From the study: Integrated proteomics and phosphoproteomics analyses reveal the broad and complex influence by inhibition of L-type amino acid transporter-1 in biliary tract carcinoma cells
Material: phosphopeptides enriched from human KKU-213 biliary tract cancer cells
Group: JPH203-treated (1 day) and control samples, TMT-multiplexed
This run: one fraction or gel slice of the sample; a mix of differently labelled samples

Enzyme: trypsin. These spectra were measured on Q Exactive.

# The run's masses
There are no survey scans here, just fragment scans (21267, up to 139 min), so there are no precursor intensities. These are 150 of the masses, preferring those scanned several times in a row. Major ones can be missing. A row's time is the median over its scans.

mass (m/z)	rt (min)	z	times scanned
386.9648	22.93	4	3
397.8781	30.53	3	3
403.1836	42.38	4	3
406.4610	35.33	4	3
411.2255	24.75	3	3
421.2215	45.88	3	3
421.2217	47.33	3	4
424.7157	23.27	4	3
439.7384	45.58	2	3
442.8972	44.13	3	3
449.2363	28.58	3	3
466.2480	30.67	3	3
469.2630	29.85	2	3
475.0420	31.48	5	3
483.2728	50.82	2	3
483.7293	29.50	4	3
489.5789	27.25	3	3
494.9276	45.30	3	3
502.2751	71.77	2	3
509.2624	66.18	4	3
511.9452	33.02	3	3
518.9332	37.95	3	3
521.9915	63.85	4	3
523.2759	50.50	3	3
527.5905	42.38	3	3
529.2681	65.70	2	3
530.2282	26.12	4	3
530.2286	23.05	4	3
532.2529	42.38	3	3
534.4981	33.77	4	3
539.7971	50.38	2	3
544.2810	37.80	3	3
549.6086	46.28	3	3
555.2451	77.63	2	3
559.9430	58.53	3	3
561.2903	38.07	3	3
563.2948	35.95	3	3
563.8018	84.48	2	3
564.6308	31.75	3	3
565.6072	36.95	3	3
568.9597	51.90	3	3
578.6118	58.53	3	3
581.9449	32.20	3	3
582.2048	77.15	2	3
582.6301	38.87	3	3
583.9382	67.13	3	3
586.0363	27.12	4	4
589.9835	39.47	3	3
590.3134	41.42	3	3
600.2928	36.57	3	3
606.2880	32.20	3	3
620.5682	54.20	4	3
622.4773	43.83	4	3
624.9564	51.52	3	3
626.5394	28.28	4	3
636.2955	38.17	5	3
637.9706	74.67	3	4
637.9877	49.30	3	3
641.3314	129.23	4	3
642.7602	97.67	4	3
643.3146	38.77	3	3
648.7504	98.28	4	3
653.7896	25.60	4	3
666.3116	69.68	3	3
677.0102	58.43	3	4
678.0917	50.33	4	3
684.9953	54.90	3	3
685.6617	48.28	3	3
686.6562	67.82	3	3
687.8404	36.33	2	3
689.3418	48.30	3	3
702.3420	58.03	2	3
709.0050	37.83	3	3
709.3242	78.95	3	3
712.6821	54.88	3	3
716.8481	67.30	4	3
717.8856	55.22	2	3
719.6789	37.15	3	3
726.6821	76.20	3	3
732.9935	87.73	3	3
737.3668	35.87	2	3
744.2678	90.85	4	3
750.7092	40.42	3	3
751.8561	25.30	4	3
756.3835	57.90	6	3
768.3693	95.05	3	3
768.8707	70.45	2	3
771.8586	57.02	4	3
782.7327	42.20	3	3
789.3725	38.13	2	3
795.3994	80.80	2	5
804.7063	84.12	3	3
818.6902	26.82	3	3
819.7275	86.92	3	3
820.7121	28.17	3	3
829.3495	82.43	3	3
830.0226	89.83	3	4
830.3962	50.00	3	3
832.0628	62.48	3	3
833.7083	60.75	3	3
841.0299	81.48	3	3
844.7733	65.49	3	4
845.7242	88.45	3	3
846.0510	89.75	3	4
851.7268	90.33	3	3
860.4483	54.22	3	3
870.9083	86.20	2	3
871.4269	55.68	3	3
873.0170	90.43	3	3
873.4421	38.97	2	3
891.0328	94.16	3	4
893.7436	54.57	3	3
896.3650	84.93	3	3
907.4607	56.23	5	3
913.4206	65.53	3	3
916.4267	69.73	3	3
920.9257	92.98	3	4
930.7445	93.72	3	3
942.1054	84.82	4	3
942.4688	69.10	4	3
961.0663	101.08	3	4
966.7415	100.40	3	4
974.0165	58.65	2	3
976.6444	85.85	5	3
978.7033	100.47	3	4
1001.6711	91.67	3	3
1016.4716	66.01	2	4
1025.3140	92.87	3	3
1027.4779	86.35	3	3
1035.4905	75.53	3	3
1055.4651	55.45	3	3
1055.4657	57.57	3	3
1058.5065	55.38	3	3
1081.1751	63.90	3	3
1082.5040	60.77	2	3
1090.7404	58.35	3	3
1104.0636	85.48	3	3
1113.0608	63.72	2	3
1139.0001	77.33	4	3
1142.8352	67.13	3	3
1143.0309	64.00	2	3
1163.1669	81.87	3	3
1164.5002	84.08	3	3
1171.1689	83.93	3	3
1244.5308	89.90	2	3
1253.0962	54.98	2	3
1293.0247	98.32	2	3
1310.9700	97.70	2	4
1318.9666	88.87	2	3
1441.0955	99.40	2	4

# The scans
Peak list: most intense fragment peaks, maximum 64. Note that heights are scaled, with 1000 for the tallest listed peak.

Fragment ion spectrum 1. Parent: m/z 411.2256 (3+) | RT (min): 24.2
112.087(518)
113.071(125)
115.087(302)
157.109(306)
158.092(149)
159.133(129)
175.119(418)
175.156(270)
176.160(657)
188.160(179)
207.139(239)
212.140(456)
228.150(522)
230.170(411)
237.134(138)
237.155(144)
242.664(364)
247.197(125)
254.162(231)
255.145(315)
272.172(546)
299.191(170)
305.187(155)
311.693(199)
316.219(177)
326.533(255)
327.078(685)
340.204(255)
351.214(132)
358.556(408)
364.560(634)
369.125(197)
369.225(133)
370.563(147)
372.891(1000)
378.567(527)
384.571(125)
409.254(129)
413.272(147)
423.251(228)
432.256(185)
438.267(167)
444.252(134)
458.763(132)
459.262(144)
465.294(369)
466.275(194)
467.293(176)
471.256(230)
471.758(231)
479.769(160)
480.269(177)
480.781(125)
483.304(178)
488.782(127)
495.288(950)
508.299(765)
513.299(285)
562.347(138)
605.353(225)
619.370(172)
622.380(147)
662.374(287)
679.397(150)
Top hit: (tmt)-S(ph)RGPPRPR (prob. 99%)
Peak assignments: y4-NH3 at 508.299, y2 at 272.172, precursor-H3PO4³⁺ at 378.567, b2-H3PO4²⁺ at 228.150, immonium R-NH3 at 112.087, y1 at 175.119, intact tag at 230.170, y2-NH3 at 255.145, y1-H2O at 157.109, y6-NH3 at 662.374, y6²⁺ at 340.204, y2-H2O at 254.162, y5-NH3 at 605.353, y5²⁺ at 311.693, b4-H3PO4²⁺ at 305.187, y6 at 679.397, y1-NH3 at 158.092, y5 at 622.380, int. PPR at 351.214

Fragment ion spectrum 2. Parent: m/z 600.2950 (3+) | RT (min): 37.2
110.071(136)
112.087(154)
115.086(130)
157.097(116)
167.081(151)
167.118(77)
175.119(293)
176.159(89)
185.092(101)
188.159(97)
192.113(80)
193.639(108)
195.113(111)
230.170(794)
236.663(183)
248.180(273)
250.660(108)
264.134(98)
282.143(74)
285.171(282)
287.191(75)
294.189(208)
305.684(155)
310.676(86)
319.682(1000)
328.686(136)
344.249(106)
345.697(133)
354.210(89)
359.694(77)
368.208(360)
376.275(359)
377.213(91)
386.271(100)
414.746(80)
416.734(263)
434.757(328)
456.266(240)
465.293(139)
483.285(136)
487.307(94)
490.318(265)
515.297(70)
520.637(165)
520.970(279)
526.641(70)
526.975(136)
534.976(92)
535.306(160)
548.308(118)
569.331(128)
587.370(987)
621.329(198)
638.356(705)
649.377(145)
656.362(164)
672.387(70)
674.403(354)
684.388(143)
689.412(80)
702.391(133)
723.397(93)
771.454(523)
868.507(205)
Top hit: (tmt)-RNS(ph)S(ph)PPPSPNK(tmt) (prob. 90%); or (tmt)-RNS(ph)SPPPS(ph)PNK(tmt) (prob. 5%)
Peak assignments (top candidate): y3 at 587.370, intact tag at 230.170, y5 at 771.454, y1 at 376.275, y4 at 674.403, y6²⁺ at 434.757, b3-H3PO4²⁺ at 285.171, y2 at 490.318, y3²⁺ at 294.189, y6 at 868.507, immonium R-NH3 at 112.087, y7²⁺ at 483.285, b3-H3PO4 at 569.331, b2²⁺ at 250.660, b1²⁺ at 193.639, b1 at 386.271, int. PPS-H2O at 264.134, int. PPS at 282.143

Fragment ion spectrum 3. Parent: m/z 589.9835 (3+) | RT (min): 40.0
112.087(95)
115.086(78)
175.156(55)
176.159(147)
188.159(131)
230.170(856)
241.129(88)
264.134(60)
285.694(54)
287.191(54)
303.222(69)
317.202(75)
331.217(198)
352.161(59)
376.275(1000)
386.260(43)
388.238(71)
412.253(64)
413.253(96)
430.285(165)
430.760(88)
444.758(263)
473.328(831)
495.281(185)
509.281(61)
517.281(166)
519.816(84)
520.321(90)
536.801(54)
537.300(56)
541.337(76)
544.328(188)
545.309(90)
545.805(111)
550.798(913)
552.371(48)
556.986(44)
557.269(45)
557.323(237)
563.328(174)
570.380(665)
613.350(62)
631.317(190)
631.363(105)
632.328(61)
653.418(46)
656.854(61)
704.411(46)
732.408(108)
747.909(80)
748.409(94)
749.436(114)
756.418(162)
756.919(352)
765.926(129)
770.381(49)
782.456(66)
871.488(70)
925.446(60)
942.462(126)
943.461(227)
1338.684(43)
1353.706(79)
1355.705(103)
Top hit: (tmt)-TVNSTRET(ph)PPK(tmt) (prob. 99%)
Peak assignments: y1 at 376.275, b8-H3PO4²⁺ at 550.798, intact tag at 230.170, y2 at 473.328, y3 at 570.380, b6²⁺ at 444.758, precursor-H3PO4³⁺ at 557.323, b1 at 331.217, b3 at 544.328, b2 at 430.285, b5 at 732.408, b4 at 631.363, immonium R-NH3 at 112.087, b6-NH3 at 871.488, a1 at 303.222, y5-H3PO4 at 782.456, b4-H2O at 613.350, b7²⁺ at 509.281, y3²⁺ at 285.694, y3-H2O at 552.371, a5 at 704.411, y4-H3PO4 at 653.418

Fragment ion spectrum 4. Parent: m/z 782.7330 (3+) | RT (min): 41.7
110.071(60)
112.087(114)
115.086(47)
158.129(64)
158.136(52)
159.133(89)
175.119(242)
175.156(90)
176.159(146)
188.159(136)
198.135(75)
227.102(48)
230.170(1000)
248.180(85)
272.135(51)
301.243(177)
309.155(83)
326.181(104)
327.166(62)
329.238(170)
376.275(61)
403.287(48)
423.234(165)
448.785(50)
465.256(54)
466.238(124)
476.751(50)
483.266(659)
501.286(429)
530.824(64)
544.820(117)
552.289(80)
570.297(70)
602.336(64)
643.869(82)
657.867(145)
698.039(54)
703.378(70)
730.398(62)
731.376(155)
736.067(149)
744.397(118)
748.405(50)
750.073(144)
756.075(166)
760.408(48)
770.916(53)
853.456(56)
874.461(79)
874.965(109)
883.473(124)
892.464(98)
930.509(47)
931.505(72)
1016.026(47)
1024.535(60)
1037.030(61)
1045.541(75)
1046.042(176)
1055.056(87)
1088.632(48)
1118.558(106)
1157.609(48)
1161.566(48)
Top hit: (tmt)-VGDTEK(tmt)PEPERS(ph)PPNR (prob. 99%)
Peak assignments: intact tag at 230.170, y4 at 483.266, b3 at 501.286, y1 at 175.119, a1 at 301.243, b1 at 329.238, b5 at 731.376, b8²⁺ at 657.867, precursor-H3PO4³⁺ at 750.073, y4-NH3 at 466.238, b12-H3PO4²⁺ at 883.473, b6²⁺ at 544.820, immonium R-NH3 at 112.087, y13-H3PO4²⁺ 13C at 874.965, int. PPN at 309.155, y5-H3PO4 at 552.289, y13-H3PO4²⁺ at 874.461, a5 at 703.378, b4 at 602.336, y4-H2O at 465.256, b10²⁺ at 770.916, y2-NH3 at 272.135, b6 at 1088.632

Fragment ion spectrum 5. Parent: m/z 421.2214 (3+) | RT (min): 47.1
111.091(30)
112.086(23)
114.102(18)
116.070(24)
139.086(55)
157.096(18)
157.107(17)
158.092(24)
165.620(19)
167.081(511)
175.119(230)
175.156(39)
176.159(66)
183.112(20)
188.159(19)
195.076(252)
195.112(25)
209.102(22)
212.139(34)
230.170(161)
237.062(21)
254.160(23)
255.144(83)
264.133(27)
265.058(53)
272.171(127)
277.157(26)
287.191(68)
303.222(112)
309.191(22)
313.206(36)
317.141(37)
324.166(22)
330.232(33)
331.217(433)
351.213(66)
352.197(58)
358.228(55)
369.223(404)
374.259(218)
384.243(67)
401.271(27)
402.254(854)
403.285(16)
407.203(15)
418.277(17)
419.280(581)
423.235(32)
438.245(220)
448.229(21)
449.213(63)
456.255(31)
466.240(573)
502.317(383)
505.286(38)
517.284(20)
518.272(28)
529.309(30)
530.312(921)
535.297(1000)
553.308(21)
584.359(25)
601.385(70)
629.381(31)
Top hit: (tmt)-TAQVPS(ph)PPR (prob. 99%)
Peak assignments: y5-H3PO4 at 535.297, b3 at 530.312, b2 at 402.254, b1 at 331.217, y3 at 369.223, a3 at 502.317, y1 at 175.119, y4-H3PO4 at 438.245, a2 at 374.259, intact tag at 230.170, y2 at 272.171, a1 at 303.222, y2-NH3 at 255.144, a4 at 601.385, b2-H2O at 384.243, y3-H2O at 351.213, y3-NH3 at 352.197, int. PS(ph) at 265.058, y5²⁺ at 317.141, b4 at 629.381, int. PP at 195.112, y1-NH3 at 158.092, y2-H2O at 254.160, immonium R-NH3 at 112.086, int. PS(ph)-CO at 237.062, y1-H2O at 157.107

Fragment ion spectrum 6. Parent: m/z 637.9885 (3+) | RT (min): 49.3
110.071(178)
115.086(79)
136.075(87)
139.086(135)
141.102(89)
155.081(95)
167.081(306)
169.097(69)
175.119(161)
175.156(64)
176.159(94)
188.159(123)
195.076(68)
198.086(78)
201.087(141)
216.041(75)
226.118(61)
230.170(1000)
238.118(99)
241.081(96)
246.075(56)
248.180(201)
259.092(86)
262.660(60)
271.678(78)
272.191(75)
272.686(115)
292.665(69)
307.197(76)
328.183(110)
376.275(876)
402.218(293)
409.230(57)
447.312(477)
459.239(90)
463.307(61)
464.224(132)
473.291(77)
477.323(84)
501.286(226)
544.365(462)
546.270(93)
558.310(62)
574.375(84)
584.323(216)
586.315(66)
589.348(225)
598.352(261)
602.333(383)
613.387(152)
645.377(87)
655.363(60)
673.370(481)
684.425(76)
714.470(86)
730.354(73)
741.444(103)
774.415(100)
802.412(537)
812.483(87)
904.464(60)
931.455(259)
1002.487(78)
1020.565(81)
Top hit: (tmt)-GDVTAEEAAGAS(ph)PAK(tmt) (prob. 99%)
Peak assignments: intact tag at 230.170, y1 at 376.275, b6 at 802.412, b5 at 673.370, y2 at 447.312, y3 at 544.365, b4 at 602.333, b2 at 402.218, b7 at 931.455, b3 at 501.286, b4-H2O at 584.323, y4-H3PO4 at 613.387, int. AE at 201.087, y3²⁺ at 272.686, y6-H3PO4 at 741.444, a6 at 774.415, int. EE-H2O at 241.081, int. PA-CO at 141.102, y7-H3PO4 at 812.483, a5 at 645.377, int. EE at 259.092, b8 at 1002.487, a3 at 473.291, y4-H3PO4²⁺ at 307.197, y5-H3PO4 at 684.425, int. PA at 169.097, b5-H2O at 655.363

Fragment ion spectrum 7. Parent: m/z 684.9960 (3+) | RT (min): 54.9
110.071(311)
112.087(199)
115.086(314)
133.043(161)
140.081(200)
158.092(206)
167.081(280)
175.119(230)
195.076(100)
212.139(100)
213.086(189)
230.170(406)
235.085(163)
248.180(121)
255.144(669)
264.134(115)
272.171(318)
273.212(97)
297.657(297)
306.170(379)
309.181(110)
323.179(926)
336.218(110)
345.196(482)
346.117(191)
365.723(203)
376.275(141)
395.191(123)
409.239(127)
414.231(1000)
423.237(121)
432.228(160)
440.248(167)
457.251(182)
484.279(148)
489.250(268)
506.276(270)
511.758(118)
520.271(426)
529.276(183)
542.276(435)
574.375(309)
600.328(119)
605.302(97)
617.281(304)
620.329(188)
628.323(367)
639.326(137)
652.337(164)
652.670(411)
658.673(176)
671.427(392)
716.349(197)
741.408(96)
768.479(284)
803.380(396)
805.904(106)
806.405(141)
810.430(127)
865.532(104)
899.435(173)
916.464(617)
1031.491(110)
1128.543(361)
Top hit: (tmt)-DSGRLS(ph)PDLSVC(cam)GQPR (prob. 99%)
Peak assignments: b6-H3PO4²⁺ at 414.231, b4²⁺ at 323.179, y2-NH3 at 255.144, y8 at 916.464, b1 at 345.196, b8-H3PO4²⁺ at 520.271, intact tag at 230.170, y7 at 803.380, b4-NH3 at 628.323, y10 at 1128.543, y2 at 272.171, y5 at 617.281, b3 at 489.250, y1 at 175.119, y1-NH3 at 158.092, immonium R-NH3 at 112.087, y6 at 716.349, int. C(cam)GQ at 346.117, int. PD at 213.086, b10-H3PO4²⁺ at 620.329, y4 at 457.251, y8-NH3 at 899.435, precursor-H3PO4³⁺ at 652.337, immonium C(cam) at 133.043, b2 at 432.228, y15-H3PO4²⁺ 13C at 806.405, y9 at 1031.491, y15-H3PO4²⁺ at 805.904, b5-NH3 at 741.408

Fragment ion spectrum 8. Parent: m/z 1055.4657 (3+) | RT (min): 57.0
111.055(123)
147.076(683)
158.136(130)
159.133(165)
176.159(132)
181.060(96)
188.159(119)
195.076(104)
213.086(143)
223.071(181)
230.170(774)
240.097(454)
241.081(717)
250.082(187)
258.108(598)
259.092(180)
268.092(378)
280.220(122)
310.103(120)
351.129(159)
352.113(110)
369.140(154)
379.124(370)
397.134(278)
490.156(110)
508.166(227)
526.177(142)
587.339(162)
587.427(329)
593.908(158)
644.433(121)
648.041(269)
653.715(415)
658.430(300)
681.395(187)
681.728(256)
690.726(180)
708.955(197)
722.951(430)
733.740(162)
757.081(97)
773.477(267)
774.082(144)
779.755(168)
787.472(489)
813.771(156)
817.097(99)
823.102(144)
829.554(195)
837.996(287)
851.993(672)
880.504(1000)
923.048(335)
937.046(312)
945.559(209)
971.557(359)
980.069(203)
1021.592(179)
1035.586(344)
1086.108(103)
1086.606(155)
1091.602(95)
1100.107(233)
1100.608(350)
Top hit: (tmt)-K(tmt)LEK(tmt)EEEEGIS(ph)QES(ph)S(ph)EEEQ (prob. 98%)
Peak assignments: b9²⁺ at 880.504, intact tag at 230.170, y1 at 147.076, b8²⁺ at 851.993, y2-H2O at 258.108, b7²⁺ at 787.472, b6²⁺ at 722.951, b11-H3PO4²⁺ at 971.557, b13-H3PO4²⁺ 13C at 1100.608, b12-H3PO4²⁺ at 1035.586, b1 at 587.427, b10²⁺ at 937.046, b5²⁺ at 658.430, b13-H3PO4²⁺ at 1100.107, b3 at 829.554, y2-NH3 at 259.092, b4²⁺ at 593.908

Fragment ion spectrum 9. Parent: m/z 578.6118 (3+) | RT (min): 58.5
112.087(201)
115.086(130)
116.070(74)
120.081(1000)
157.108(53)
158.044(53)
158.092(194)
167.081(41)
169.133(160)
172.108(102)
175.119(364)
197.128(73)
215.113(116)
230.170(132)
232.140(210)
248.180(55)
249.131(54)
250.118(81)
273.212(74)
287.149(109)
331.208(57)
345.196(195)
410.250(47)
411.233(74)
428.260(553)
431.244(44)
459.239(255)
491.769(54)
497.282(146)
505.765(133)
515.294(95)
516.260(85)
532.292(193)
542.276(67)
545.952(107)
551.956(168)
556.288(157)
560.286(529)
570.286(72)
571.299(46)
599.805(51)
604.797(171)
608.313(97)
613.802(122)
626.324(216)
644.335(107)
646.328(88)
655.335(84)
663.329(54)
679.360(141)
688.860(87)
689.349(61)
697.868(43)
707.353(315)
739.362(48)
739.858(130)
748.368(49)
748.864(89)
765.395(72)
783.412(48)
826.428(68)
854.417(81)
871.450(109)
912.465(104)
Top hit: (tmt)-DNTFFRES(ph)PVGR (prob. 99%)
Peak assignments: immonium F at 120.081, y4 at 428.260, b3 at 560.286, y1 at 175.119, b4 at 707.353, b2 at 459.239, y6-H3PO4 at 626.324, y2 at 232.140, immonium R-NH3 at 112.087, b1 at 345.196, y1-NH3 at 158.092, a3 at 532.292, b8-H3PO4²⁺ at 604.797, int. PV-CO at 169.133, y5-H3PO4 at 497.282, a4 at 679.360, b6²⁺ at 505.765, intact tag at 230.170, y2-NH3 at 215.113, precursor-H3PO4³⁺ at 545.952, y11-H3PO4²⁺ at 646.328, b5 at 854.417, y4-NH3 at 411.233, int. PV at 197.128, b7²⁺ at 570.286, a5 at 826.428, b3-H2O at 542.276, b4-H2O at 689.349, y3 at 331.208, y1-H2O at 157.108, y4-H2O at 410.250, a2 at 431.244

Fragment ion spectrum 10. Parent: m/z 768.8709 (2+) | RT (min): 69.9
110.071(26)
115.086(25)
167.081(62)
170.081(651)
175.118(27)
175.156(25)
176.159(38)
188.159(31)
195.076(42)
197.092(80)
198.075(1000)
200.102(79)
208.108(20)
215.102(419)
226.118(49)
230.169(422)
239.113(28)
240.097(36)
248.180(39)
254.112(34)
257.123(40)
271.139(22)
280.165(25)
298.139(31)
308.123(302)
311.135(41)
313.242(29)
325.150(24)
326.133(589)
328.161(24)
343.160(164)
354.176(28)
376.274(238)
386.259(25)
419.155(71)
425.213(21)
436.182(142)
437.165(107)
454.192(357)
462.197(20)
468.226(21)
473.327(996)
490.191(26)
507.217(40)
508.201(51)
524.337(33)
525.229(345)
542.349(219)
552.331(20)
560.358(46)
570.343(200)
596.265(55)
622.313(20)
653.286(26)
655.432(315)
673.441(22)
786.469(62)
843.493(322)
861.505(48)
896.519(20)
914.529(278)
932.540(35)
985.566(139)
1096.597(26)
Top hit: (tmt)-AGS(ph)QS(ph)FPPK(tmt) (prob. 85%)
Peak assignments: y2 at 473.327, intact tag at 230.169, b3 at 525.229, y6-H3PO4 at 914.529, y1 at 376.274, y5-H3PO4 at 786.469, b3-H2O at 507.217, b4 at 653.286

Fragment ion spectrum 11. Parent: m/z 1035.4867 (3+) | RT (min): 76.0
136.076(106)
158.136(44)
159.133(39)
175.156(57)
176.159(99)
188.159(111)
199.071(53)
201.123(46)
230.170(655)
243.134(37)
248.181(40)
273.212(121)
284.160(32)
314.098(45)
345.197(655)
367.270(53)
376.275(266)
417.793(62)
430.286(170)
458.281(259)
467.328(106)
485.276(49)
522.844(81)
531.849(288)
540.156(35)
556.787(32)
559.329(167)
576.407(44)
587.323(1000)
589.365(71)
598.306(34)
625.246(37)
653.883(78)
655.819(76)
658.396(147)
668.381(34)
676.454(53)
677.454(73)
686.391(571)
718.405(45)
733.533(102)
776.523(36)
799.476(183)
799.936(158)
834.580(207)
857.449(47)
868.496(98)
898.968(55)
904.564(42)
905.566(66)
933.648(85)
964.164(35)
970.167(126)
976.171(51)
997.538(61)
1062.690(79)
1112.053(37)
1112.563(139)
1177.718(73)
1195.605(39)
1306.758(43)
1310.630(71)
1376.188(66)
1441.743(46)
Top hit: (tmt)-DIEVLS(ph)EDT(ph)DYEEDEVTK(tmt)K(tmt) (prob. 99%)
Peak assignments: b3 at 587.323, intact tag at 230.170, b1 at 345.197, b4 at 686.391, y5²⁺ at 531.849, y1 at 376.275, b2 at 458.281, y3 at 834.580, b5 at 799.476, a2 at 430.286, a3 at 559.329, y9²⁺ at 799.936, a4 at 658.396, b8-H3PO4 at 1112.563, y4²⁺ at 467.328, immonium Y at 136.076, y2 at 733.533, b6-H3PO4 at 868.496, y4 at 933.648, y5-H2O²⁺ at 522.844, y5 at 1062.690, y7²⁺ at 653.883, y6 at 1177.718, y6²⁺ at 589.365, y3²⁺ at 417.793, b7-H3PO4 at 997.538, y11-H3PO4²⁺ at 898.968, y2²⁺ at 367.270, y10²⁺ at 857.449, int. VT at 201.123, y8²⁺ at 718.405, y7 at 1306.758, int. IE at 243.134, b4-H2O at 668.381

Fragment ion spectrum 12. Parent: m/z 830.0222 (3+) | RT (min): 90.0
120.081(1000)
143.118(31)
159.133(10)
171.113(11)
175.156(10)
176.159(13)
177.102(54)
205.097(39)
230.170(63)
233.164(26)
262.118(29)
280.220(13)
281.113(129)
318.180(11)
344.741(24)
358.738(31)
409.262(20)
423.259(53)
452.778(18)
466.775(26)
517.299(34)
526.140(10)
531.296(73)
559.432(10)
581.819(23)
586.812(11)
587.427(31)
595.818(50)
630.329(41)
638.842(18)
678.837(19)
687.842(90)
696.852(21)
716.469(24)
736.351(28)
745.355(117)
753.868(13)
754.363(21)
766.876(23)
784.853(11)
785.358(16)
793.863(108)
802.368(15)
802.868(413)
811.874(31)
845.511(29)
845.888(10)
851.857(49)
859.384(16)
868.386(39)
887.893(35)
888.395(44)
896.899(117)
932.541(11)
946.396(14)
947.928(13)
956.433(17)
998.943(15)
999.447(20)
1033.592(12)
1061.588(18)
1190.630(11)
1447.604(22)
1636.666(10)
Top hit: (tmt)-K(tmt)EESEES(ph)DDDMGFGLFD (prob. 99%)
Peak assignments: immonium F at 120.081, b10-H3PO4²⁺ at 802.868, y2 at 281.113, b12-H3PO4²⁺ at 896.899, b9-H3PO4²⁺ at 745.355, b8-H3PO4²⁺ at 687.842, b5²⁺ at 531.296, intact tag at 230.170, int. GF-CO at 177.102, b3²⁺ at 423.259, b6²⁺ at 595.818, b10²⁺ at 851.857, b7-H3PO4²⁺ at 630.329, int. GF at 205.097, b11-H3PO4²⁺ at 868.386, int. GL-CO at 143.118, b1 at 587.427, b2²⁺ at 358.738, int. GFG at 262.118, b3 at 845.511, b4²⁺ at 466.775, b2 at 716.469, b14-H3PO4²⁺ 13C at 999.447, b5 at 1061.588, b14-H3PO4²⁺ at 998.943, a5 at 1033.592, b6-H2O²⁺ at 586.812, b6 at 1190.630, b4 at 932.541, int. GL at 171.113, int. FGL at 318.180, a1 at 559.432

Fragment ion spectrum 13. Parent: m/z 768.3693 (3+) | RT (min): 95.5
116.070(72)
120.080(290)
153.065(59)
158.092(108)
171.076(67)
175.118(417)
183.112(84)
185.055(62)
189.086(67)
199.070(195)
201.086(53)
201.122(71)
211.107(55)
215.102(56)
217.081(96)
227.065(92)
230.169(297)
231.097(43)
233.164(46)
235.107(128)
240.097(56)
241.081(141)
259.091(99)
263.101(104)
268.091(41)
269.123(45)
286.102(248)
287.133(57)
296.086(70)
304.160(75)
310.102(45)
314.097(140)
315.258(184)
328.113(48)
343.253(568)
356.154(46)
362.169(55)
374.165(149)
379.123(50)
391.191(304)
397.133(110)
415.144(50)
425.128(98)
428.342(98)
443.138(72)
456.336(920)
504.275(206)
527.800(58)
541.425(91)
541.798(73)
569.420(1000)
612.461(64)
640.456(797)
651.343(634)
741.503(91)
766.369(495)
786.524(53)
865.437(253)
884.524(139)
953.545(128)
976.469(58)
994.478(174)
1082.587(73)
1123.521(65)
Top hit: (tmt)-LLLAEDS(ph)EEEVDFLSER (prob. 99%)
Peak assignments: b3 at 569.420, b2 at 456.336, b4 at 640.456, y5 at 651.343, b1 at 343.253, y6 at 766.369, y1 at 175.118, y3 at 391.191, intact tag at 230.169, immonium F at 120.080, y7 at 865.437, y4 at 504.275, int. SE-H2O at 199.070, a1 at 315.258, y8 at 994.478, y3-NH3 at 374.165, int. EE-H2O at 241.081, b6 at 884.524, b7-H3PO4 at 953.545, int. DF-CO at 235.107, y1-NH3 at 158.092, int. DF at 263.101, int. EE at 259.091, a2 at 428.342, int. SE at 217.081, a3 at 541.425, int. LS-H2O at 183.112, y2 at 304.160, b8-H3PO4 at 1082.587, int. LS at 201.122, int. SE-CO at 189.086, y9 at 1123.521, a4 at 612.461, y8-H2O at 976.469, y2-NH3 at 287.133, int. VD at 215.102, int. VDF at 362.169, int. AE at 201.086, int. EE-CO at 231.097

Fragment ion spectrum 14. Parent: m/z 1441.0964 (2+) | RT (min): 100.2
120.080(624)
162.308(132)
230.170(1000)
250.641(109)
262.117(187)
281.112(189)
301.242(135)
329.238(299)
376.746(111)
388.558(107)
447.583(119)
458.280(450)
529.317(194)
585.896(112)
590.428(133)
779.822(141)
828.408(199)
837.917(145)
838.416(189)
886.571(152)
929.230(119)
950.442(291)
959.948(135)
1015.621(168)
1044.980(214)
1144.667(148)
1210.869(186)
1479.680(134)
Top hit: (tmt)-VEAK(tmt)EES(ph)EES(ph)DEDMGFGLFD (prob. 90%)
Peak assignments: intact tag at 230.170, immonium F at 120.080, b2 at 458.280, b1 at 329.238, b3 at 529.317, y2 at 281.112, int. GFG at 262.117, b5 at 1015.621, b4 at 886.571, b6 at 1144.667, a1 at 301.242

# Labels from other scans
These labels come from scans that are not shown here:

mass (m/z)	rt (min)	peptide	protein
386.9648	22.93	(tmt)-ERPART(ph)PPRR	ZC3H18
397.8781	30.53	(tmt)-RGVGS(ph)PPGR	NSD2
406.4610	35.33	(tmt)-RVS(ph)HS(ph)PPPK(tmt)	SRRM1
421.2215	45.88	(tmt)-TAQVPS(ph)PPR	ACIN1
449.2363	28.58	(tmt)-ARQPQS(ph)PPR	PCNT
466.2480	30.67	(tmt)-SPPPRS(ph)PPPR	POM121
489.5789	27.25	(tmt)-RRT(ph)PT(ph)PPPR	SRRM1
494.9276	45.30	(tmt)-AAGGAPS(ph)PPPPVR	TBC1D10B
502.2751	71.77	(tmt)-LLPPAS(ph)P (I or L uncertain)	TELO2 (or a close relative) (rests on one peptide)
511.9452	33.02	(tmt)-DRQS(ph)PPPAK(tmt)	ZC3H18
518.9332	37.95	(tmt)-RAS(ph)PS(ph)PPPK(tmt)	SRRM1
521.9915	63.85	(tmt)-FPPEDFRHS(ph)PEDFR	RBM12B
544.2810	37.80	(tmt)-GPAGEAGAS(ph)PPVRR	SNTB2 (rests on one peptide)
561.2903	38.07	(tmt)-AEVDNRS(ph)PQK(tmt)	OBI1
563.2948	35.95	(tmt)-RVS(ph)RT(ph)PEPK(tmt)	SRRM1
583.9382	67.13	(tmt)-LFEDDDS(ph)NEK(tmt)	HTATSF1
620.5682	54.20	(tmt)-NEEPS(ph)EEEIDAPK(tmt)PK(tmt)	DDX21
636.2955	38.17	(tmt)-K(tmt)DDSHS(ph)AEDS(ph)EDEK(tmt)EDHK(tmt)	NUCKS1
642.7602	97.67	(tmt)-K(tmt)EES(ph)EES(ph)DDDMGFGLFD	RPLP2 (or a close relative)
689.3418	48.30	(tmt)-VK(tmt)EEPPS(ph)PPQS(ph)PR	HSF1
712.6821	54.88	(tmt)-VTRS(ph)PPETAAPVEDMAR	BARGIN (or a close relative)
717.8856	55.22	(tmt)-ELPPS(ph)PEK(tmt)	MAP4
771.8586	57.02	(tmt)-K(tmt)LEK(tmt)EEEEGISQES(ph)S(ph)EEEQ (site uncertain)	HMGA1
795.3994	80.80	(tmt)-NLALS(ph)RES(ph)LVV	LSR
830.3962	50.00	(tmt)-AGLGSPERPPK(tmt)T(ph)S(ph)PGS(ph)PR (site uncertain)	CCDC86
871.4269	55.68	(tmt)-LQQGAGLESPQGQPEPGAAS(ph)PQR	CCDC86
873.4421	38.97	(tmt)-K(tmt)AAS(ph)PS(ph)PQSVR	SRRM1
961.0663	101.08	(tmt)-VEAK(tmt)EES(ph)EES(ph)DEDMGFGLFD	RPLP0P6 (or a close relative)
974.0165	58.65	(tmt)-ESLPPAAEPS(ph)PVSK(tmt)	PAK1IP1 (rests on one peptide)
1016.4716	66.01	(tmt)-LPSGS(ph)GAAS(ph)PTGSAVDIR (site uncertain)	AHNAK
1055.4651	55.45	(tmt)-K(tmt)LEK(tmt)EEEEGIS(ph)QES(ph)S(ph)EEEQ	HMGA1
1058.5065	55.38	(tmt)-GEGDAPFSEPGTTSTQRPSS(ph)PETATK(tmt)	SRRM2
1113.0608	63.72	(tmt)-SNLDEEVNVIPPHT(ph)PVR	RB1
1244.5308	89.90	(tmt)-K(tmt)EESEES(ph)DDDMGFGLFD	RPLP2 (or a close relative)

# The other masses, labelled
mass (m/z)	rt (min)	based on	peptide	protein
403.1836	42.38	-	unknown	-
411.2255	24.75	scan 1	(tmt)-S(ph)RGPPRPR	YBX3
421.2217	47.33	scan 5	(tmt)-TAQVPS(ph)PPR	ACIN1
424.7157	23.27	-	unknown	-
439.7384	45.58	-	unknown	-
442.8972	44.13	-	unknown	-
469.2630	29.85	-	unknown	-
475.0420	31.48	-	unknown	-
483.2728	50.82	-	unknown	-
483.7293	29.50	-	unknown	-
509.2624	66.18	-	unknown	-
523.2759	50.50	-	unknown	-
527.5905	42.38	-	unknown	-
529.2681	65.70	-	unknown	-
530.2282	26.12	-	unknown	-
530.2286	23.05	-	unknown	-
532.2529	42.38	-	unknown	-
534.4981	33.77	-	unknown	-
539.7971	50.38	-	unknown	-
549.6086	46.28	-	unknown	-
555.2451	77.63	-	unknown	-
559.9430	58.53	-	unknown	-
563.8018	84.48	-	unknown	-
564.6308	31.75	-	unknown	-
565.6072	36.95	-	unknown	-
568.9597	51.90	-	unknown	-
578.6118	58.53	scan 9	(tmt)-DNTFFRES(ph)PVGR	PPHLN1
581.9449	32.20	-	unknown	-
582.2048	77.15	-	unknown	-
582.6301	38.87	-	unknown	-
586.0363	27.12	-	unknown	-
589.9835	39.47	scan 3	(tmt)-TVNSTRET(ph)PPK(tmt)	HP1BP3
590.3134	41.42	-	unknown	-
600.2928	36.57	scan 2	(tmt)-RNS(ph)S(ph)PPPSPNK(tmt) (site uncertain)	ATP2B1
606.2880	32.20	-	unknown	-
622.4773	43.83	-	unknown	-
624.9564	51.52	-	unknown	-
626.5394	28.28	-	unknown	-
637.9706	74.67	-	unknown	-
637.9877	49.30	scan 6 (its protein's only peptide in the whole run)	(tmt)-GDVTAEEAAGAS(ph)PAK(tmt)	MARCKSL1 (rests on one peptide)
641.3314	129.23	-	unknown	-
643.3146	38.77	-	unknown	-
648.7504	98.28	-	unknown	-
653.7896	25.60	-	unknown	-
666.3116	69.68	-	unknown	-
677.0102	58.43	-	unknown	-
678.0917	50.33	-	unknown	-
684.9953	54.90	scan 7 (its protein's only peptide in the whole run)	(tmt)-DSGRLS(ph)PDLSVC(cam)GQPR	HASPIN (rests on one peptide)
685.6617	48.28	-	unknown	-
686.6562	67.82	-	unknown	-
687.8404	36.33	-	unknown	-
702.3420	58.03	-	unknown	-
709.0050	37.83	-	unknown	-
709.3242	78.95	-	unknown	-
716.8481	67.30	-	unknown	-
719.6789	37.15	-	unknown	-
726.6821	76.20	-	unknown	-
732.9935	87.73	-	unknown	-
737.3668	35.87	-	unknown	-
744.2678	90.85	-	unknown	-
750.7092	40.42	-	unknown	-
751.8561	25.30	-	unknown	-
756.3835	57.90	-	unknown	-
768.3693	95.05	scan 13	(tmt)-LLLAEDS(ph)EEEVDFLSER	MDC1
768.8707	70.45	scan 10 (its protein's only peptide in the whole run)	(tmt)-AGS(ph)QS(ph)FPPK(tmt)	NLRP9 (rests on one peptide)
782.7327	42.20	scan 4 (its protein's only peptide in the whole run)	(tmt)-VGDTEK(tmt)PEPERS(ph)PPNR	C9orf78 (rests on one peptide)
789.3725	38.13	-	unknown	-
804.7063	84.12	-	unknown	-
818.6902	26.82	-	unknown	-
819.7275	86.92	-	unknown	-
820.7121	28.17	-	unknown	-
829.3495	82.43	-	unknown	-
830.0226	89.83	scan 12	(tmt)-K(tmt)EESEES(ph)DDDMGFGLFD	RPLP2 (or a close relative)
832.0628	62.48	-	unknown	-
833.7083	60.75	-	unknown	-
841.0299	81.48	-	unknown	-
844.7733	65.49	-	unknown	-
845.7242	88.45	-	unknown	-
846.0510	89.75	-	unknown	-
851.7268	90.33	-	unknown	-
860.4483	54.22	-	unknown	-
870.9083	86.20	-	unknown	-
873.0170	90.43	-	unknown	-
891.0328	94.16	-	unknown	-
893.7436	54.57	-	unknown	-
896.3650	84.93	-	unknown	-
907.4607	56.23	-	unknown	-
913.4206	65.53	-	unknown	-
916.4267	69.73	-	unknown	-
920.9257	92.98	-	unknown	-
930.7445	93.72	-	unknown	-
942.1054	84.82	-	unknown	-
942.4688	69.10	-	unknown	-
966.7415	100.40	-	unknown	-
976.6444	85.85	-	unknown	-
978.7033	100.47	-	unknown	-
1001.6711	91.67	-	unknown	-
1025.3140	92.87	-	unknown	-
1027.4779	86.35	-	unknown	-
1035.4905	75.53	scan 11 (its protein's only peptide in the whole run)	(tmt)-DIEVLS(ph)EDT(ph)DYEEDEVTK(tmt)K(tmt)	ARID4B (rests on one peptide)
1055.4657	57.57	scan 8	(tmt)-K(tmt)LEK(tmt)EEEEGIS(ph)QES(ph)S(ph)EEEQ	HMGA1
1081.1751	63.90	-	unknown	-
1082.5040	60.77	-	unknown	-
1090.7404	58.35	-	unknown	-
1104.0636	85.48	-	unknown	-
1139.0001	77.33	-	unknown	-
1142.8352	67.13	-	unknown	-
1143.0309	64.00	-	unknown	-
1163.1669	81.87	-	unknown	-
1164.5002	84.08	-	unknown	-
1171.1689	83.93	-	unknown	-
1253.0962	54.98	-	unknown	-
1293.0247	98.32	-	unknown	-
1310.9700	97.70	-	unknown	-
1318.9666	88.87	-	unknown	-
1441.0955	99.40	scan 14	(tmt)-VEAK(tmt)EES(ph)EES(ph)DEDMGFGLFD	RPLP0P6 (or a close relative)

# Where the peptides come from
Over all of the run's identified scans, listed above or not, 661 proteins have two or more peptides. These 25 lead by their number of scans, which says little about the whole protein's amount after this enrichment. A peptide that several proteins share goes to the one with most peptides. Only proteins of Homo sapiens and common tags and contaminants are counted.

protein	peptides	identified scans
Serine/arginine repetitive matrix protein 2 (SRRM2, Q9UQ35)	80	248
Serine/arginine repetitive matrix protein 1 (SRRM1, Q8IYB3)	35	166
Large ribosomal subunit protein P2 (RPLP2, P05387)	4	100
Prelamin-A/C (LMNA, P02545)	15	67
Neuroblast differentiation-associated protein AHNAK (AHNAK, Q09666)	14	56
Catenin delta-1 (CTNND1, O60716)	15	47
High mobility group protein HMG-I/HMG-Y (HMGA1, P17096)	3	47
Lamina-associated polypeptide 2, isoforms beta/gamma (TMPO, P42167)	6	45
Putative ribosomal protein uL10-like (RPLP0P6, Q8NHW5) (or a close relative)	2	45
Elongation factor 1-delta (EEF1D, P29692)	12	44
Nuclear ubiquitous casein and cyclin-dependent kinase substrate 1 (NUCKS1, Q9H1E3)	8	40
RNA-binding motif protein, X chromosome (RBMX, P38159)	10	39
Nucleophosmin (NPM1, P06748)	11	37
Plectin (PLEC, Q15149)	9	37
Microtubule-associated protein 4 (MAP4, P27816)	6	37
Apoptotic chromatin condensation inducer in the nucleus (ACIN1, Q9UKV3)	8	36
182 kDa tankyrase-1-binding protein (TNKS1BP1, Q9C0C2)	16	33
Isoform 4 of Splicing factor 1 (SF1, Q15637-4) (or a close relative)	2	33
Bcl-2-associated transcription factor 1 (BCLAF1, Q9NYF8)	13	30
Bargin (BARGIN, Q6ZT62) (or a close relative)	4	28
Coiled-coil domain-containing protein 86 (CCDC86, Q9H6F5)	5	27
Histone H1.5 (H1-5, P16401)	2	27
Zinc finger CCCH domain-containing protein 13 (ZC3H13, Q5T200)	14	26
Gamma-interferon-inducible protein 16 (IFI16, Q16666)	2	26
TP53-binding protein 1 (TP53BP1, Q12888)	15	25